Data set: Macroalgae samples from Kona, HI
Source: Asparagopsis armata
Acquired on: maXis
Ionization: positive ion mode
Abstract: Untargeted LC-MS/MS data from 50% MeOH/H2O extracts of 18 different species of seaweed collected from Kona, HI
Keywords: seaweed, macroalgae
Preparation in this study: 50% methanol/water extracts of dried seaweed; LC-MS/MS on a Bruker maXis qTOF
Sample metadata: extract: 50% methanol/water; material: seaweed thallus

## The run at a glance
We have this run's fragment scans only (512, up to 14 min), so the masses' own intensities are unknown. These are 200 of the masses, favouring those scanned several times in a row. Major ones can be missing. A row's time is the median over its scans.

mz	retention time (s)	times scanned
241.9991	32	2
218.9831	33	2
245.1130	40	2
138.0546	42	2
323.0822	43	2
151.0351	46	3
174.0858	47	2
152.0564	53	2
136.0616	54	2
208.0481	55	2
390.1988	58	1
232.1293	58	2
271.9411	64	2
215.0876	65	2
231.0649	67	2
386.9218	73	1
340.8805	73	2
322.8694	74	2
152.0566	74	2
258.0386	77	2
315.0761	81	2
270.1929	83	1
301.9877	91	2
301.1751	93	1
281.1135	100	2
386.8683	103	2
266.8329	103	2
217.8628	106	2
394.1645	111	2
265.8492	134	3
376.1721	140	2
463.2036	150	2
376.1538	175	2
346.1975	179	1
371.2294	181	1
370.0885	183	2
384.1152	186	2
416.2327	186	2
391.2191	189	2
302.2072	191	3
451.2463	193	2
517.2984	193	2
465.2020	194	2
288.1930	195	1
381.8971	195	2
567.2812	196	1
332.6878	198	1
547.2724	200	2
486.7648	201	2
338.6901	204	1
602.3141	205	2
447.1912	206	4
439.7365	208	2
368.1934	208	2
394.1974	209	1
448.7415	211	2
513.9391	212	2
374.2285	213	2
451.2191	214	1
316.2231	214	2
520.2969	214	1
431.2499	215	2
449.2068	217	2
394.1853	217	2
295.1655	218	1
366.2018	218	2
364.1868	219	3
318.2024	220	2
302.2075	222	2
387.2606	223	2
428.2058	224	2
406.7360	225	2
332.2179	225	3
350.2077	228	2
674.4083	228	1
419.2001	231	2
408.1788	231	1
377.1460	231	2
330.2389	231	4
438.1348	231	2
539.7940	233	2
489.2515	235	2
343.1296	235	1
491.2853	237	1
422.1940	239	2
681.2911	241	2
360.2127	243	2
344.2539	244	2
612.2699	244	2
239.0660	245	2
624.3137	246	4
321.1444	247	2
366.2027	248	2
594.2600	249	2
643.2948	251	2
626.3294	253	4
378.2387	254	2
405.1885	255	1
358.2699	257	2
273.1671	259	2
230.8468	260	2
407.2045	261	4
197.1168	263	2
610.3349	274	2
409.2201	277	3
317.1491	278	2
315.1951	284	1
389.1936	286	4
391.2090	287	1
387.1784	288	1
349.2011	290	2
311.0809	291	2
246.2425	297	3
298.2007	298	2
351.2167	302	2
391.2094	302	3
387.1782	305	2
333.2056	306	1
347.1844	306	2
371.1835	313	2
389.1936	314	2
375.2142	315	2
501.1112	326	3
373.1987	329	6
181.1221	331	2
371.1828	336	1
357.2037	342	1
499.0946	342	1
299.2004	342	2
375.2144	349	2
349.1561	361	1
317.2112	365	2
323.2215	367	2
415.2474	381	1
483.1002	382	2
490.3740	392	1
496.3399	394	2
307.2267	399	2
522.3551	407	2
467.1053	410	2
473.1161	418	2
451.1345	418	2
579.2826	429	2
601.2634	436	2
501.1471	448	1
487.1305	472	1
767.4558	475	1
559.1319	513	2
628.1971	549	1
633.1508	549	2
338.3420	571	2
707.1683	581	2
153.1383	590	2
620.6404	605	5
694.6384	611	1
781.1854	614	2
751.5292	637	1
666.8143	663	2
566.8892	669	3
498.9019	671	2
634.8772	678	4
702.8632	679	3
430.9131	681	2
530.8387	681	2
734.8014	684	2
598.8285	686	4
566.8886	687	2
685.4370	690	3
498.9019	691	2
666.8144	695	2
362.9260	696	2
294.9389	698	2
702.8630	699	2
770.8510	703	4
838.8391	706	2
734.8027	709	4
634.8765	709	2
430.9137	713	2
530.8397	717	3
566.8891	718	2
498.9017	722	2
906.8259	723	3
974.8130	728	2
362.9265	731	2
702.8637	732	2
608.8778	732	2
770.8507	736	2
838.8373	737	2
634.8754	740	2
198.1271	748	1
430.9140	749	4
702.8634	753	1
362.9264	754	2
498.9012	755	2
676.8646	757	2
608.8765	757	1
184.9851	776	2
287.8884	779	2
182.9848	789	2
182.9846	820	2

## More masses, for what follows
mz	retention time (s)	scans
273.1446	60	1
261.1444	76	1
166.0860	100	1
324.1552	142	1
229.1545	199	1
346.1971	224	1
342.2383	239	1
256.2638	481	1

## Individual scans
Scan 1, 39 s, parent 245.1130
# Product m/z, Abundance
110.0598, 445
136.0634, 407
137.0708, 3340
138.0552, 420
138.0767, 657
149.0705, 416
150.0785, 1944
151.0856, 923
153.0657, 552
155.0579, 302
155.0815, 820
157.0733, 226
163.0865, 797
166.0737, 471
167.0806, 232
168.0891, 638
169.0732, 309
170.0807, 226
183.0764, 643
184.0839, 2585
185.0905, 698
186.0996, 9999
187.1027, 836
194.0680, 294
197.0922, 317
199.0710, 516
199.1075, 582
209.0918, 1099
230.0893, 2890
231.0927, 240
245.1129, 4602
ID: Losses from the precursor: 2 H2O to 209.0918. Likely Palythine, COC1=C(NCC(=O)O)CC(O)(CO)CC1=N (C10H16N2O5, [M+H]+). Confidence 0.81. Class: Carboxylic acids and derivatives.
Structure candidates for C10H16N2O5 [M+H]+, most likely first: Palythine, COC1=C(NCC(=O)O)CC(O)(CO)CC1=N: 0.81; other: 0.19

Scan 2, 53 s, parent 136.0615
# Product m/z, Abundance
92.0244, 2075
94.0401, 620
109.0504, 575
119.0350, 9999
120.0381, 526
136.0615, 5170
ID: Fragments: 119.0350 C5H3N4+, 92.0244 C4H2N3+. Putatively Adenine (C5H5N5, [M+H]+): Nc1ncnc2[nH]cnc12. Belongs to Imidazopyrimidines.

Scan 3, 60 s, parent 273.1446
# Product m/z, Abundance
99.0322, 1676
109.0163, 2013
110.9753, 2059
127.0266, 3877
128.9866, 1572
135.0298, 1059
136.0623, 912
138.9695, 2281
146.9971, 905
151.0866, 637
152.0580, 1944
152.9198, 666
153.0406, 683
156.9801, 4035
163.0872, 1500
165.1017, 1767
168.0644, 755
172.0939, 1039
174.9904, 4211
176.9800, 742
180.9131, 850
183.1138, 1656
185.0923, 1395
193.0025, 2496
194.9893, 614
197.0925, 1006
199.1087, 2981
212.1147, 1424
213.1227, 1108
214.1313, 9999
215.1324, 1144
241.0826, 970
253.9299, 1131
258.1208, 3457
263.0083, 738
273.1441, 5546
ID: Losses from the precursor: C2H4O2 to 213.1227. Tentatively CCNC1=C(OC)C(=NCC(=O)O)CC(O)(CO)C1 (C12H20N2O5, [M+H]+). Confidence 0.53. Class: Carboxylic acids and derivatives.
Structure candidates for C12H20N2O5 [M+H]+, most likely first: CCNC1=C(OC)C(=NCC(=O)O)CC(O)(CO)C1: 0.53; other: 0.47

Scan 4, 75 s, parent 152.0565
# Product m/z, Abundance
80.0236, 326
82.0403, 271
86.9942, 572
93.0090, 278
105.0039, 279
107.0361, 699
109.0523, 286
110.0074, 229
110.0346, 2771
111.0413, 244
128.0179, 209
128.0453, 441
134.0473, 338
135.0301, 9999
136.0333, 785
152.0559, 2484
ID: The precursor loses H3N (ammonia) to 135.0301. Level 2: guanine | C5H5N5O | [M+H]+ | Nc1nc(O)c2[nH]cnc2n1 The isomer Isoguanine (Nc1nc(=O)[nH]c2nc[nH]c12) fits about as well. Belongs to Imidazopyrimidines.

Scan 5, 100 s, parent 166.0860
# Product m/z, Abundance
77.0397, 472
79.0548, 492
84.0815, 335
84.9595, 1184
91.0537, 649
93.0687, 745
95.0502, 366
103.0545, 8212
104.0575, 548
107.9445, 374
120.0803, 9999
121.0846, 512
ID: Peaks explained: 120.0803 C8H10N+, 103.0545 C8H7+, 91.0537 C7H7+. C9H11NO2, seen as [M+H]+. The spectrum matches Phenylalanine, NC(Cc1ccccc1)C(=O)O (MSI level 2). Class: Carboxylic acids and derivatives.

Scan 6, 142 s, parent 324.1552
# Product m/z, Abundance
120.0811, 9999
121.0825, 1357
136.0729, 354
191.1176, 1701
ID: Assigned ions: 191.1176 C11H15N2O+, 120.0811 C8H10N+. Likely Phe-Ala-Ser, CC(NC(=O)C(N)Cc1ccccc1)C(=O)NC(CO)C(=O)O or a close isomer (C15H21N3O5, [M+H]+). Confidence 0.81.

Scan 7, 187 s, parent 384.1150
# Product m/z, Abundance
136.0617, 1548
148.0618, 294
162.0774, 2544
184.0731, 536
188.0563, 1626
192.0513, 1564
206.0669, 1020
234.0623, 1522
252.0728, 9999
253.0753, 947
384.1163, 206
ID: Assigned product ions: 252.0728 C9H10N5O4+, 162.0774 C7H8N5+. Level 2: S-N6-succinyladenosine | C14H17N5O8 | [M+H]+ | O=C(O)CC(Nc1ncnc2c1ncn2C1OC(CO)C(O)C1O)C(=O)O. Compound class: Nucleosides, nucleotides, and analogues > Purine nucleosides.

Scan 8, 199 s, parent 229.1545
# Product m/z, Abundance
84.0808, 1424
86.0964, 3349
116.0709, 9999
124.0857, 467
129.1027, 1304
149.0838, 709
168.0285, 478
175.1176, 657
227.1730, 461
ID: Assigned product ions: 129.1027 C6H13N2O+, 116.0709 C5H10NO2+, 86.0964 C5H12N+, 84.0808 C5H10N+. Tentatively H-Ile-Pro-OH, CCC(C)C(N)C(=O)N1CCCC1C(=O)O or a related isomer (C11H20N2O3, [M+H]+). Confidence 0.50. Class: Carboxylic acids and derivatives.
Structure candidates for C11H20N2O3 [M+H]+, most likely first: H-Ile-Pro-OH, CCC(C)C(N)C(=O)N1CCCC1C(=O)O: 0.18; Leucylproline, CC(C)CC(N)C(=O)N1CCCC1C(=O)O: 0.14; other: 0.68

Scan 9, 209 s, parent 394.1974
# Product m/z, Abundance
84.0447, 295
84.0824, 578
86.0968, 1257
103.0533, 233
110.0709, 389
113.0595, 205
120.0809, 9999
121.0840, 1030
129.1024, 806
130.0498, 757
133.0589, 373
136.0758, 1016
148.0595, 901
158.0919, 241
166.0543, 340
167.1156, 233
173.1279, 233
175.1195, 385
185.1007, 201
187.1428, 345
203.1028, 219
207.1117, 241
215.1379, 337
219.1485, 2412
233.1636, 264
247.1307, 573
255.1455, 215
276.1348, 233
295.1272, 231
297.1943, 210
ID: Peaks explained: 219.1485 C13H19N2O+, 120.0809 C8H10N+, 86.0968 C5H12N+. Tentatively Val-Phe-Glu, CC(C)C(N)C(=O)NC(Cc1ccccc1)C(=O)NC(CCC(=O)O)C(=O)O or a related isomer (C19H27N3O6, [M+H]+). Confidence 0.65. Class: Polypeptides.

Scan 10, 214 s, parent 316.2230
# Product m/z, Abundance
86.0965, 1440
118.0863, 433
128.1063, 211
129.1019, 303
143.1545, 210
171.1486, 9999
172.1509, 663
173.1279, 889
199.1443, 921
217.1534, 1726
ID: Assigned product ions: 199.1443 C10H19N2O2+, 173.1279 C8H17N2O2+, 171.1486 C9H19N2O+, 86.0965 C5H12N+. Tentatively CC(C)C(N)C(=O)NC(C(=O)NC(C(=O)O)C(C)C)C(C)C or a related isomer (C15H29N3O4, [M+H]+). Confidence 0.70.

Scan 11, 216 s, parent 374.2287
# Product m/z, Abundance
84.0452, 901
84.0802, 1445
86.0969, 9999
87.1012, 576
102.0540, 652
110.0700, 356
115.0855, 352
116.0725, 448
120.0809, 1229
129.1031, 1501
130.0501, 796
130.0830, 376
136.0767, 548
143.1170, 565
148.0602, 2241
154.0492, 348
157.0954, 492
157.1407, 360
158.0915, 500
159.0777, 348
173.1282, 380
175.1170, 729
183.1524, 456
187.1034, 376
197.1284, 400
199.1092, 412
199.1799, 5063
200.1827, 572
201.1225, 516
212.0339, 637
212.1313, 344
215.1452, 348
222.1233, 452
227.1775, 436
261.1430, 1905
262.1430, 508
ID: Assigned product ions: 199.1799 C11H23N2O+, 86.0969 C5H12N+. Tentatively Leu-Ile-Glu, CCC(C)C(NC(=O)C(N)CC(C)C)C(=O)NC(CCC(=O)O)C(=O)O or a related isomer (C17H31N3O6, [M+H]+). Confidence 0.50.

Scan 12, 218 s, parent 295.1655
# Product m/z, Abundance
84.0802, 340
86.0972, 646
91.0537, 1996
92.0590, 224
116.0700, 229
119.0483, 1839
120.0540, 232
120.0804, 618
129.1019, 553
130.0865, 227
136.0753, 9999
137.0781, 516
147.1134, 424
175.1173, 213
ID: Assigned product ions: 136.0753 C8H10NO+, 119.0483 C8H7O+, 91.0537 C7H7+. [M+H]+ of C15H22N2O4: H-Tyr-Leu-OH, CC(C)CC(NC(=O)C(N)Cc1ccc(O)cc1)C(=O)O, or an isomer much like it. Confidence 0.93. Class: Carboxylic acids and derivatives.
Structure candidates for C15H22N2O4 [M+H]+, most likely first: H-Tyr-Leu-OH, CC(C)CC(NC(=O)C(N)Cc1ccc(O)cc1)C(=O)O: 0.39; H-Tyr-Ile-OH, CCC(C)C(NC(=O)C(N)Cc1ccc(O)cc1)C(=O)O: 0.09; other: 0.52

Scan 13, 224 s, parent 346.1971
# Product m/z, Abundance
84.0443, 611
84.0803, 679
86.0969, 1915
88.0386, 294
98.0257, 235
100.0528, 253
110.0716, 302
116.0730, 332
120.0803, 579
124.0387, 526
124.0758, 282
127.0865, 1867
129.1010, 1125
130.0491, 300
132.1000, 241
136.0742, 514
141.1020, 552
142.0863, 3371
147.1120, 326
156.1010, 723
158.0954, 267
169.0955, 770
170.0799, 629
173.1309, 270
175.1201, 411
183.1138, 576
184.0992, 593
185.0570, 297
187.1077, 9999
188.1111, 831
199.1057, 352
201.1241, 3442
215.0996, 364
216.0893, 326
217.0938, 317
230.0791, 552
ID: Fragments: 201.1241 C9H17N2O3+, 187.1077 C8H15N2O3+, 142.0863 C7H12NO2+, 86.0969 C5H12N+. Tentatively Leu-Asp-Val, CC(C)CC(N)C(=O)NC(CC(=O)O)C(=O)NC(C(=O)O)C(C)C or a related isomer (C15H27N3O6, [M+H]+). Confidence 0.51.

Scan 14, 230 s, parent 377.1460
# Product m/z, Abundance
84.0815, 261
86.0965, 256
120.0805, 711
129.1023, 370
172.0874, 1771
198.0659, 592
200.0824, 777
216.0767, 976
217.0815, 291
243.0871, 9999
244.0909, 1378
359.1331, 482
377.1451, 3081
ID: Peaks explained: 200.0824 C11H10N3O+, 172.0874 C10H10N3+. Formula C17H20N4O6, ion [M+H]+. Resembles Riboflavin (Cc1cc2nc3c(=O)[nH]c(=O)nc-3n(CC(O)C(O)C(O)CO)c2cc1C) but not peak for peak; possibly an isomer. Class: Pteridines and derivatives.

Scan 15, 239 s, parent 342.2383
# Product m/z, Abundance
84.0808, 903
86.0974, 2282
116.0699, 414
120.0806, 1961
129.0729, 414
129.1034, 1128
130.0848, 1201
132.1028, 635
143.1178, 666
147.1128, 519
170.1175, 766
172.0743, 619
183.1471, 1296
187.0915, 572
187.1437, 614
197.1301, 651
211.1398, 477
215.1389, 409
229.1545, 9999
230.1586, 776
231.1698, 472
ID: Likely diprotin A, CCC(C)C(N)C(=O)N1CCCC1C(=O)NC(C(=O)O)C(C)CC or a close isomer (C17H31N3O4, [M+H]+). Confidence 0.90. Class: Carboxylic acids and derivatives. A better scan would help confirm this.
Structure candidates for C17H31N3O4 [M+H]+, most likely first: diprotin A, CCC(C)C(N)C(=O)N1CCCC1C(=O)NC(C(=O)O)C(C)CC: 0.18; Leu-Pro-Ile, CCC(C)C(NC(=O)C1CCCN1C(=O)C(N)CC(C)C)C(=O)O: 0.06; Ile-Pro-Leu, CCC(C)C(N)C(=O)N1CCCC1C(=O)NC(CC(C)C)C(=O)O: 0.05; Leu-Pro-Leu, CC(C)CC(N)C(=O)N1CCCC1C(=O)NC(CC(C)C)C(=O)O: 0.05; other: 0.66

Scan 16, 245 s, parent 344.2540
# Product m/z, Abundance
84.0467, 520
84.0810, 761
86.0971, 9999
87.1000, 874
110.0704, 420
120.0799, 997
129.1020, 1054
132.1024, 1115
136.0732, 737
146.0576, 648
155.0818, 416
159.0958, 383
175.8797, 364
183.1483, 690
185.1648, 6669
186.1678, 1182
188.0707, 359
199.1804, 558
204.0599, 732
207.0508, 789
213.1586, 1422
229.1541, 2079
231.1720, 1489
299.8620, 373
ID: Assigned product ions: 185.1648 C10H21N2O+, 86.0971 C5H12N+. Tentatively Leu-Val-Ile, CCC(C)C(NC(=O)C(NC(=O)C(N)CC(C)C)C(C)C)C(=O)O or a related isomer (C17H33N3O4, [M+H]+). Confidence 0.51.

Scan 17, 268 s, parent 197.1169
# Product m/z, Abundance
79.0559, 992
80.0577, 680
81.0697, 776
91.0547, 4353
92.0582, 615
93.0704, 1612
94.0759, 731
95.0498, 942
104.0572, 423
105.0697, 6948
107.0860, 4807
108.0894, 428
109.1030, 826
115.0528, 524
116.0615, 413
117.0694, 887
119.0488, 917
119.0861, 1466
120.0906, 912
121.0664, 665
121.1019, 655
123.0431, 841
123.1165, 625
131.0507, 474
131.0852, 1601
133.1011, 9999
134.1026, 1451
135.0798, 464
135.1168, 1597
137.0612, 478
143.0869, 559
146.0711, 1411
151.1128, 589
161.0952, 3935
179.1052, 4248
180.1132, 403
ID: Fragment formulas: 133.1011 C10H13+, 107.0860 C8H11+, 105.0697 C8H9+. [M+H]+, C11H16O3, CC1(C)CC(O)CC2(C)OC(=O)C=C12, Loliolide [level 2]. Class: Organoheterocyclic compounds > Benzofurans.

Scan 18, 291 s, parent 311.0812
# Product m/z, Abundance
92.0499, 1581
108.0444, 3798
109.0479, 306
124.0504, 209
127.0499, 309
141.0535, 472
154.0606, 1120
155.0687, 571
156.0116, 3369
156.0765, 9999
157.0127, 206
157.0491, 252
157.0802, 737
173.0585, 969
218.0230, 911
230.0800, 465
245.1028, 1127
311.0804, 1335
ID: Assigned product ions: 245.1028 C12H13N4O2+, 156.0765 C6H10N3O2+, 156.0116 C6H6NO2S+, 154.0606 C6H8N3O2+, 108.0444 C6H6NO+, 92.0499 C6H6N+. Likely Sulfadimethoxine, COc1cc(NS(=O)(=O)c2ccc(N)cc2)nc(OC)n1 (C12H14N4O4S, [M+H]+). Confidence 0.79. Class: Benzene and substituted derivatives.
Structure candidates for C12H14N4O4S [M+H]+, most likely first: Sulfadimethoxine, COc1cc(NS(=O)(=O)c2ccc(N)cc2)nc(OC)n1: 0.79; sulphamoprine, COc1cc(OC)nc(NS(=O)(=O)c2ccc(N)cc2)n1: 0.09; Sulfadoxine, COc1ncnc(NS(=O)(=O)c2ccc(N)cc2)c1OC: 0.05; other: 0.07

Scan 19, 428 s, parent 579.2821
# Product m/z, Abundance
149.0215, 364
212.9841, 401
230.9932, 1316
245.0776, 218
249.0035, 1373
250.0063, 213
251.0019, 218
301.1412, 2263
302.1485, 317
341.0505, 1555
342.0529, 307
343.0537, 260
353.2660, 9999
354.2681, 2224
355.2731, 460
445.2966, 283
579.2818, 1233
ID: Fragment formulas: 353.2660 C19H38NaO4+, 341.0505 C9H18NaO10S+. Probably SQMG 16:0, C25H48O11S, as [M+Na]+. Confidence 0.73.

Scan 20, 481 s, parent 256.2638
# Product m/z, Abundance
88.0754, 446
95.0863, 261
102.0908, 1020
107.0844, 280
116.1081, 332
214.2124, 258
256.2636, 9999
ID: Tentatively amylamine-C11:0, CCCCCCCCCCC(=O)NCCCCC or a related isomer (C16H33NO, [M+H]+). Confidence 0.69. Class: Fatty Acyls. A better scan would help confirm this.

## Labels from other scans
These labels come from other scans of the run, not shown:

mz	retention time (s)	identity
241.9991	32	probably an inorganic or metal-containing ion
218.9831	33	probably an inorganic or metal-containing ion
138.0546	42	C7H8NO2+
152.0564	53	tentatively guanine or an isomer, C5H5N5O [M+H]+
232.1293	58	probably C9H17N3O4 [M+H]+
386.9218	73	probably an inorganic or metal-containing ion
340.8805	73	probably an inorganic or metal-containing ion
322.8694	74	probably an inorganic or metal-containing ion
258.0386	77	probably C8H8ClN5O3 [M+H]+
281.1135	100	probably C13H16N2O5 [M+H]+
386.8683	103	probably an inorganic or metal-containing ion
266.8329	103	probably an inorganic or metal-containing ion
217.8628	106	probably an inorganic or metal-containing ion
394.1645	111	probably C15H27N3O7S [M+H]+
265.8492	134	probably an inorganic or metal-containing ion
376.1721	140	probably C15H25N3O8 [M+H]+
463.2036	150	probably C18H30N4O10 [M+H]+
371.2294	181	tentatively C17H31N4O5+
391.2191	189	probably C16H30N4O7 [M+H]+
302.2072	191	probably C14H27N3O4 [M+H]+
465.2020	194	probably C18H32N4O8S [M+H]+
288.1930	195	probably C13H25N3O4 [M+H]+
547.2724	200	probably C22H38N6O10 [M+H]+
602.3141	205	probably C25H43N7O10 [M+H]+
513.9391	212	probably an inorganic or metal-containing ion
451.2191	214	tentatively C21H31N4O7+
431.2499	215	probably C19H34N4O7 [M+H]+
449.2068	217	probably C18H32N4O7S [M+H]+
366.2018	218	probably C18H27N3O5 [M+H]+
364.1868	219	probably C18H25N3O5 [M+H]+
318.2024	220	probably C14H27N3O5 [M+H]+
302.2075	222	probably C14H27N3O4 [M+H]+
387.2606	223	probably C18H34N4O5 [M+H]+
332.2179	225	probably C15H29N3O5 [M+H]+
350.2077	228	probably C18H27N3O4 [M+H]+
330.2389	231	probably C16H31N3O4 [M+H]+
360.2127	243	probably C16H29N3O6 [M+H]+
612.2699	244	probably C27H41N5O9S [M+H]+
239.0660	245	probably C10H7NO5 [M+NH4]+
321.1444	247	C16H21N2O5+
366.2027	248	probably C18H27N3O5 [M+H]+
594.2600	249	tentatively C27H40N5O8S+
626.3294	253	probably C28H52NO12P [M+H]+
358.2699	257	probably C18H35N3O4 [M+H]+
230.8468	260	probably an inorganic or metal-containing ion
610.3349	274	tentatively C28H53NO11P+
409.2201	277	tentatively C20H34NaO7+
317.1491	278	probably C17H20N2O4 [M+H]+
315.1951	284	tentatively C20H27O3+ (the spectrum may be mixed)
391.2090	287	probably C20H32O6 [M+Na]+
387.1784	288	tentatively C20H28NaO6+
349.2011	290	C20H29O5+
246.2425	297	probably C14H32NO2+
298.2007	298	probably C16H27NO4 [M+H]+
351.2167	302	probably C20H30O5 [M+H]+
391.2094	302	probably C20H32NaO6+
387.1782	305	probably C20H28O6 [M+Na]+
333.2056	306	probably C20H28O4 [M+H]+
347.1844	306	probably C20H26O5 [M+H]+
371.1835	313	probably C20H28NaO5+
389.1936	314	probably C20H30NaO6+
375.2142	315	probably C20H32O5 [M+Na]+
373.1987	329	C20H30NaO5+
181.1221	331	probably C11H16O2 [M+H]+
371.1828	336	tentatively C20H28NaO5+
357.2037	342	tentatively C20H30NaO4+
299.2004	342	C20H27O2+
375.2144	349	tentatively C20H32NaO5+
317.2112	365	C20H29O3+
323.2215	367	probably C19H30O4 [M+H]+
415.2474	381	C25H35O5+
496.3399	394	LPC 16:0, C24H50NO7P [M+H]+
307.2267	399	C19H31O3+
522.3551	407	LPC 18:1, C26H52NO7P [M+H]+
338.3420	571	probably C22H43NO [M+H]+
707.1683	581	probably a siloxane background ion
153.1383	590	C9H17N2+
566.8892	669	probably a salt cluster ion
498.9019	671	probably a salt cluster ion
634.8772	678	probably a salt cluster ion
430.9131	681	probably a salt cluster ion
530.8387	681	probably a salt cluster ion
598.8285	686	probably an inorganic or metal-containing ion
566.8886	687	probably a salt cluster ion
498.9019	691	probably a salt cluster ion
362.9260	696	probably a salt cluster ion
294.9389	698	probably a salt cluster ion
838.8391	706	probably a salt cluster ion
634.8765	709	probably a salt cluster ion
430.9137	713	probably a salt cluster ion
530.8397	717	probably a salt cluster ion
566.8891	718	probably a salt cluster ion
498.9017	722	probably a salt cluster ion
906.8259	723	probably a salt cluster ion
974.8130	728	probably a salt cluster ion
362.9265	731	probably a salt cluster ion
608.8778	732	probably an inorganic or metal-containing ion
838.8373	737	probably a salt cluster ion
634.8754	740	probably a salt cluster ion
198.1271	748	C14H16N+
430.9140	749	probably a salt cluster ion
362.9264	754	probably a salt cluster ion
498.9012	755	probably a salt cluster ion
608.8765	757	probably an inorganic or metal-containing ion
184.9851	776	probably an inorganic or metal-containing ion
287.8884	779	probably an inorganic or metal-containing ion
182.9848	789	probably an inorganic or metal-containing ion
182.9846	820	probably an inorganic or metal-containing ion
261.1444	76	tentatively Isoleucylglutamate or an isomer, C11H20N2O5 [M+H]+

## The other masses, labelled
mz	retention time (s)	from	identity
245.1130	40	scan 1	likely Palythine, C10H16N2O5 [M+H]+
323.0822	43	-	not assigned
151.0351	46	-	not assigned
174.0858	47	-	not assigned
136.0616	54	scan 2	putatively Adenine, C5H5N5 [M+H]+
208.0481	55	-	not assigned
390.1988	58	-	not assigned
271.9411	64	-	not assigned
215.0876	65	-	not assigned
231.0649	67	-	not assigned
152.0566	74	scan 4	putatively guanine or an isomer, C5H5N5O [M+H]+
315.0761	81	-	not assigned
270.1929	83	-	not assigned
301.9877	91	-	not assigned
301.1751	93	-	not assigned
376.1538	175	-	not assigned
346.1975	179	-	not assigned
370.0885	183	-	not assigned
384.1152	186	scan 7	putatively S-N6-succinyladenosine, C14H17N5O8 [M+H]+
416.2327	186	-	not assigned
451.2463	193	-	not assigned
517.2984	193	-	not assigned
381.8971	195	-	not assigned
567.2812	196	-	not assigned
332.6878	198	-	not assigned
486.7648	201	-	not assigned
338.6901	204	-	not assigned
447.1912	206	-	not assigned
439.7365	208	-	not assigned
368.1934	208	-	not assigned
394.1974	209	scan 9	tentatively Val-Phe-Glu or an isomer, C19H27N3O6 [M+H]+
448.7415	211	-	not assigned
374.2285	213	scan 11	tentatively Leu-Ile-Glu or an isomer, C17H31N3O6 [M+H]+
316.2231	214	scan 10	tentatively CC(C)C(N)C(=O)NC(C(=O)NC(C(=O)O)C(C)C)C(C)C or an isomer, C15H29N3O4 [M+H]+
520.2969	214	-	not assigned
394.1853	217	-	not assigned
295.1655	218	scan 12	H-Tyr-Leu-OH or an isomer, C15H22N2O4 [M+H]+
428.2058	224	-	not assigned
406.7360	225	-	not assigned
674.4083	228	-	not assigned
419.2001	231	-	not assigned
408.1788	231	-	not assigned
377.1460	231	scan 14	tentatively Riboflavin or an isomer, C17H20N4O6 [M+H]+
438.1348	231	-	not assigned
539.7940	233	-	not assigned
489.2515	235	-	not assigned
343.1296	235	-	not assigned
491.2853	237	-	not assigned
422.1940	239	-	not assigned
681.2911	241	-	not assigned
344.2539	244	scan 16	tentatively Leu-Val-Ile or an isomer, C17H33N3O4 [M+H]+
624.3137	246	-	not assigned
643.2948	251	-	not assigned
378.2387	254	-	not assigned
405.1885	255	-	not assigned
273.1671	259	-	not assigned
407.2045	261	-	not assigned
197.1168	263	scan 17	putatively Loliolide, C11H16O3 [M+H]+
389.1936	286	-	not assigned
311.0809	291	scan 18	likely Sulfadimethoxine, C12H14N4O4S [M+H]+, often an added standard
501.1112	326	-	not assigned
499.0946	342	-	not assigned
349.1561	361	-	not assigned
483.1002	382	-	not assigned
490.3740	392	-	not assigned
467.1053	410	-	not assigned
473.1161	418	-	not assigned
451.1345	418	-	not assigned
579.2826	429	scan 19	likely SQMG 16:0, C25H48O11S [M+Na]+
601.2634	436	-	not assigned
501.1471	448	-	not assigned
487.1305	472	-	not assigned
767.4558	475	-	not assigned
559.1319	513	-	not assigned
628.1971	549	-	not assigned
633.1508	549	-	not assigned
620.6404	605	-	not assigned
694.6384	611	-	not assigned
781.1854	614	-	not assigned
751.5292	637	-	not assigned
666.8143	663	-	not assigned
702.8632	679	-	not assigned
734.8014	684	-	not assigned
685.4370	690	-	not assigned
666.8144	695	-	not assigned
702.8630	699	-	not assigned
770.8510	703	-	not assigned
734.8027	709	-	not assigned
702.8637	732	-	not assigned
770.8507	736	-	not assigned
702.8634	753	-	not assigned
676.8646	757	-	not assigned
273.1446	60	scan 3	tentatively CCNC1=C(OC)C(=NCC(=O)O)CC(O)(CO)C1, C12H20N2O5 [M+H]+
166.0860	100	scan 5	putatively Phenylalanine, C9H11NO2 [M+H]+
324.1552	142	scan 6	likely Phe-Ala-Ser or an isomer, C15H21N3O5 [M+H]+
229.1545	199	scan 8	tentatively H-Ile-Pro-OH or an isomer, C11H20N2O3 [M+H]+
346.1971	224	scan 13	tentatively Leu-Asp-Val or an isomer, C15H27N3O6 [M+H]+
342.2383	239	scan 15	likely diprotin A or an isomer, C17H31N3O4 [M+H]+
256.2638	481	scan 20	tentatively amylamine-C11:0 or an isomer, C16H33NO [M+H]+

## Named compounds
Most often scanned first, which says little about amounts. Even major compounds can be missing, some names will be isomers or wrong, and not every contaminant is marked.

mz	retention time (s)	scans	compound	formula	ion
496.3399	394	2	LPC 16:0	C24H50NO7P	[M+H]+
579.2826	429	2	likely SQMG 16:0	C25H48O11S	[M+Na]+
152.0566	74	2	putatively guanine or an isomer	C5H5N5O	[M+H]+
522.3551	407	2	LPC 18:1	C26H52NO7P	[M+H]+
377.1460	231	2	tentatively Riboflavin or an isomer	C17H20N4O6	[M+H]+
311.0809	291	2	likely Sulfadimethoxine, often an added standard	C12H14N4O4S	[M+H]+
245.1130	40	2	likely Palythine	C10H16N2O5	[M+H]+
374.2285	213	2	tentatively Leu-Ile-Glu or an isomer	C17H31N3O6	[M+H]+
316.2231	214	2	tentatively CC(C)C(N)C(=O)NC(C(=O)NC(C(=O)O)C(C)C)C(C)C or an isomer	C15H29N3O4	[M+H]+
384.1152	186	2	putatively S-N6-succinyladenosine	C14H17N5O8	[M+H]+
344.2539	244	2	tentatively Leu-Val-Ile or an isomer	C17H33N3O4	[M+H]+
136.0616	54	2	putatively Adenine	C5H5N5	[M+H]+
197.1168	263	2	putatively Loliolide	C11H16O3	[M+H]+
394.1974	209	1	tentatively Val-Phe-Glu or an isomer	C19H27N3O6	[M+H]+
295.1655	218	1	H-Tyr-Leu-OH or an isomer	C15H22N2O4	[M+H]+
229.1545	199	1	tentatively H-Ile-Pro-OH or an isomer	C11H20N2O3	[M+H]+
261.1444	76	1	tentatively Isoleucylglutamate or an isomer	C11H20N2O5	[M+H]+
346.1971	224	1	tentatively Leu-Asp-Val or an isomer	C15H27N3O6	[M+H]+
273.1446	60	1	tentatively CCNC1=C(OC)C(=NCC(=O)O)CC(O)(CO)C1	C12H20N2O5	[M+H]+
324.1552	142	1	likely Phe-Ala-Ser or an isomer	C15H21N3O5	[M+H]+
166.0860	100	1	putatively Phenylalanine	C9H11NO2	[M+H]+
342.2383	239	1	likely diprotin A or an isomer	C17H31N3O4	[M+H]+
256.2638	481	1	tentatively amylamine-C11:0 or an isomer	C16H33NO	[M+H]+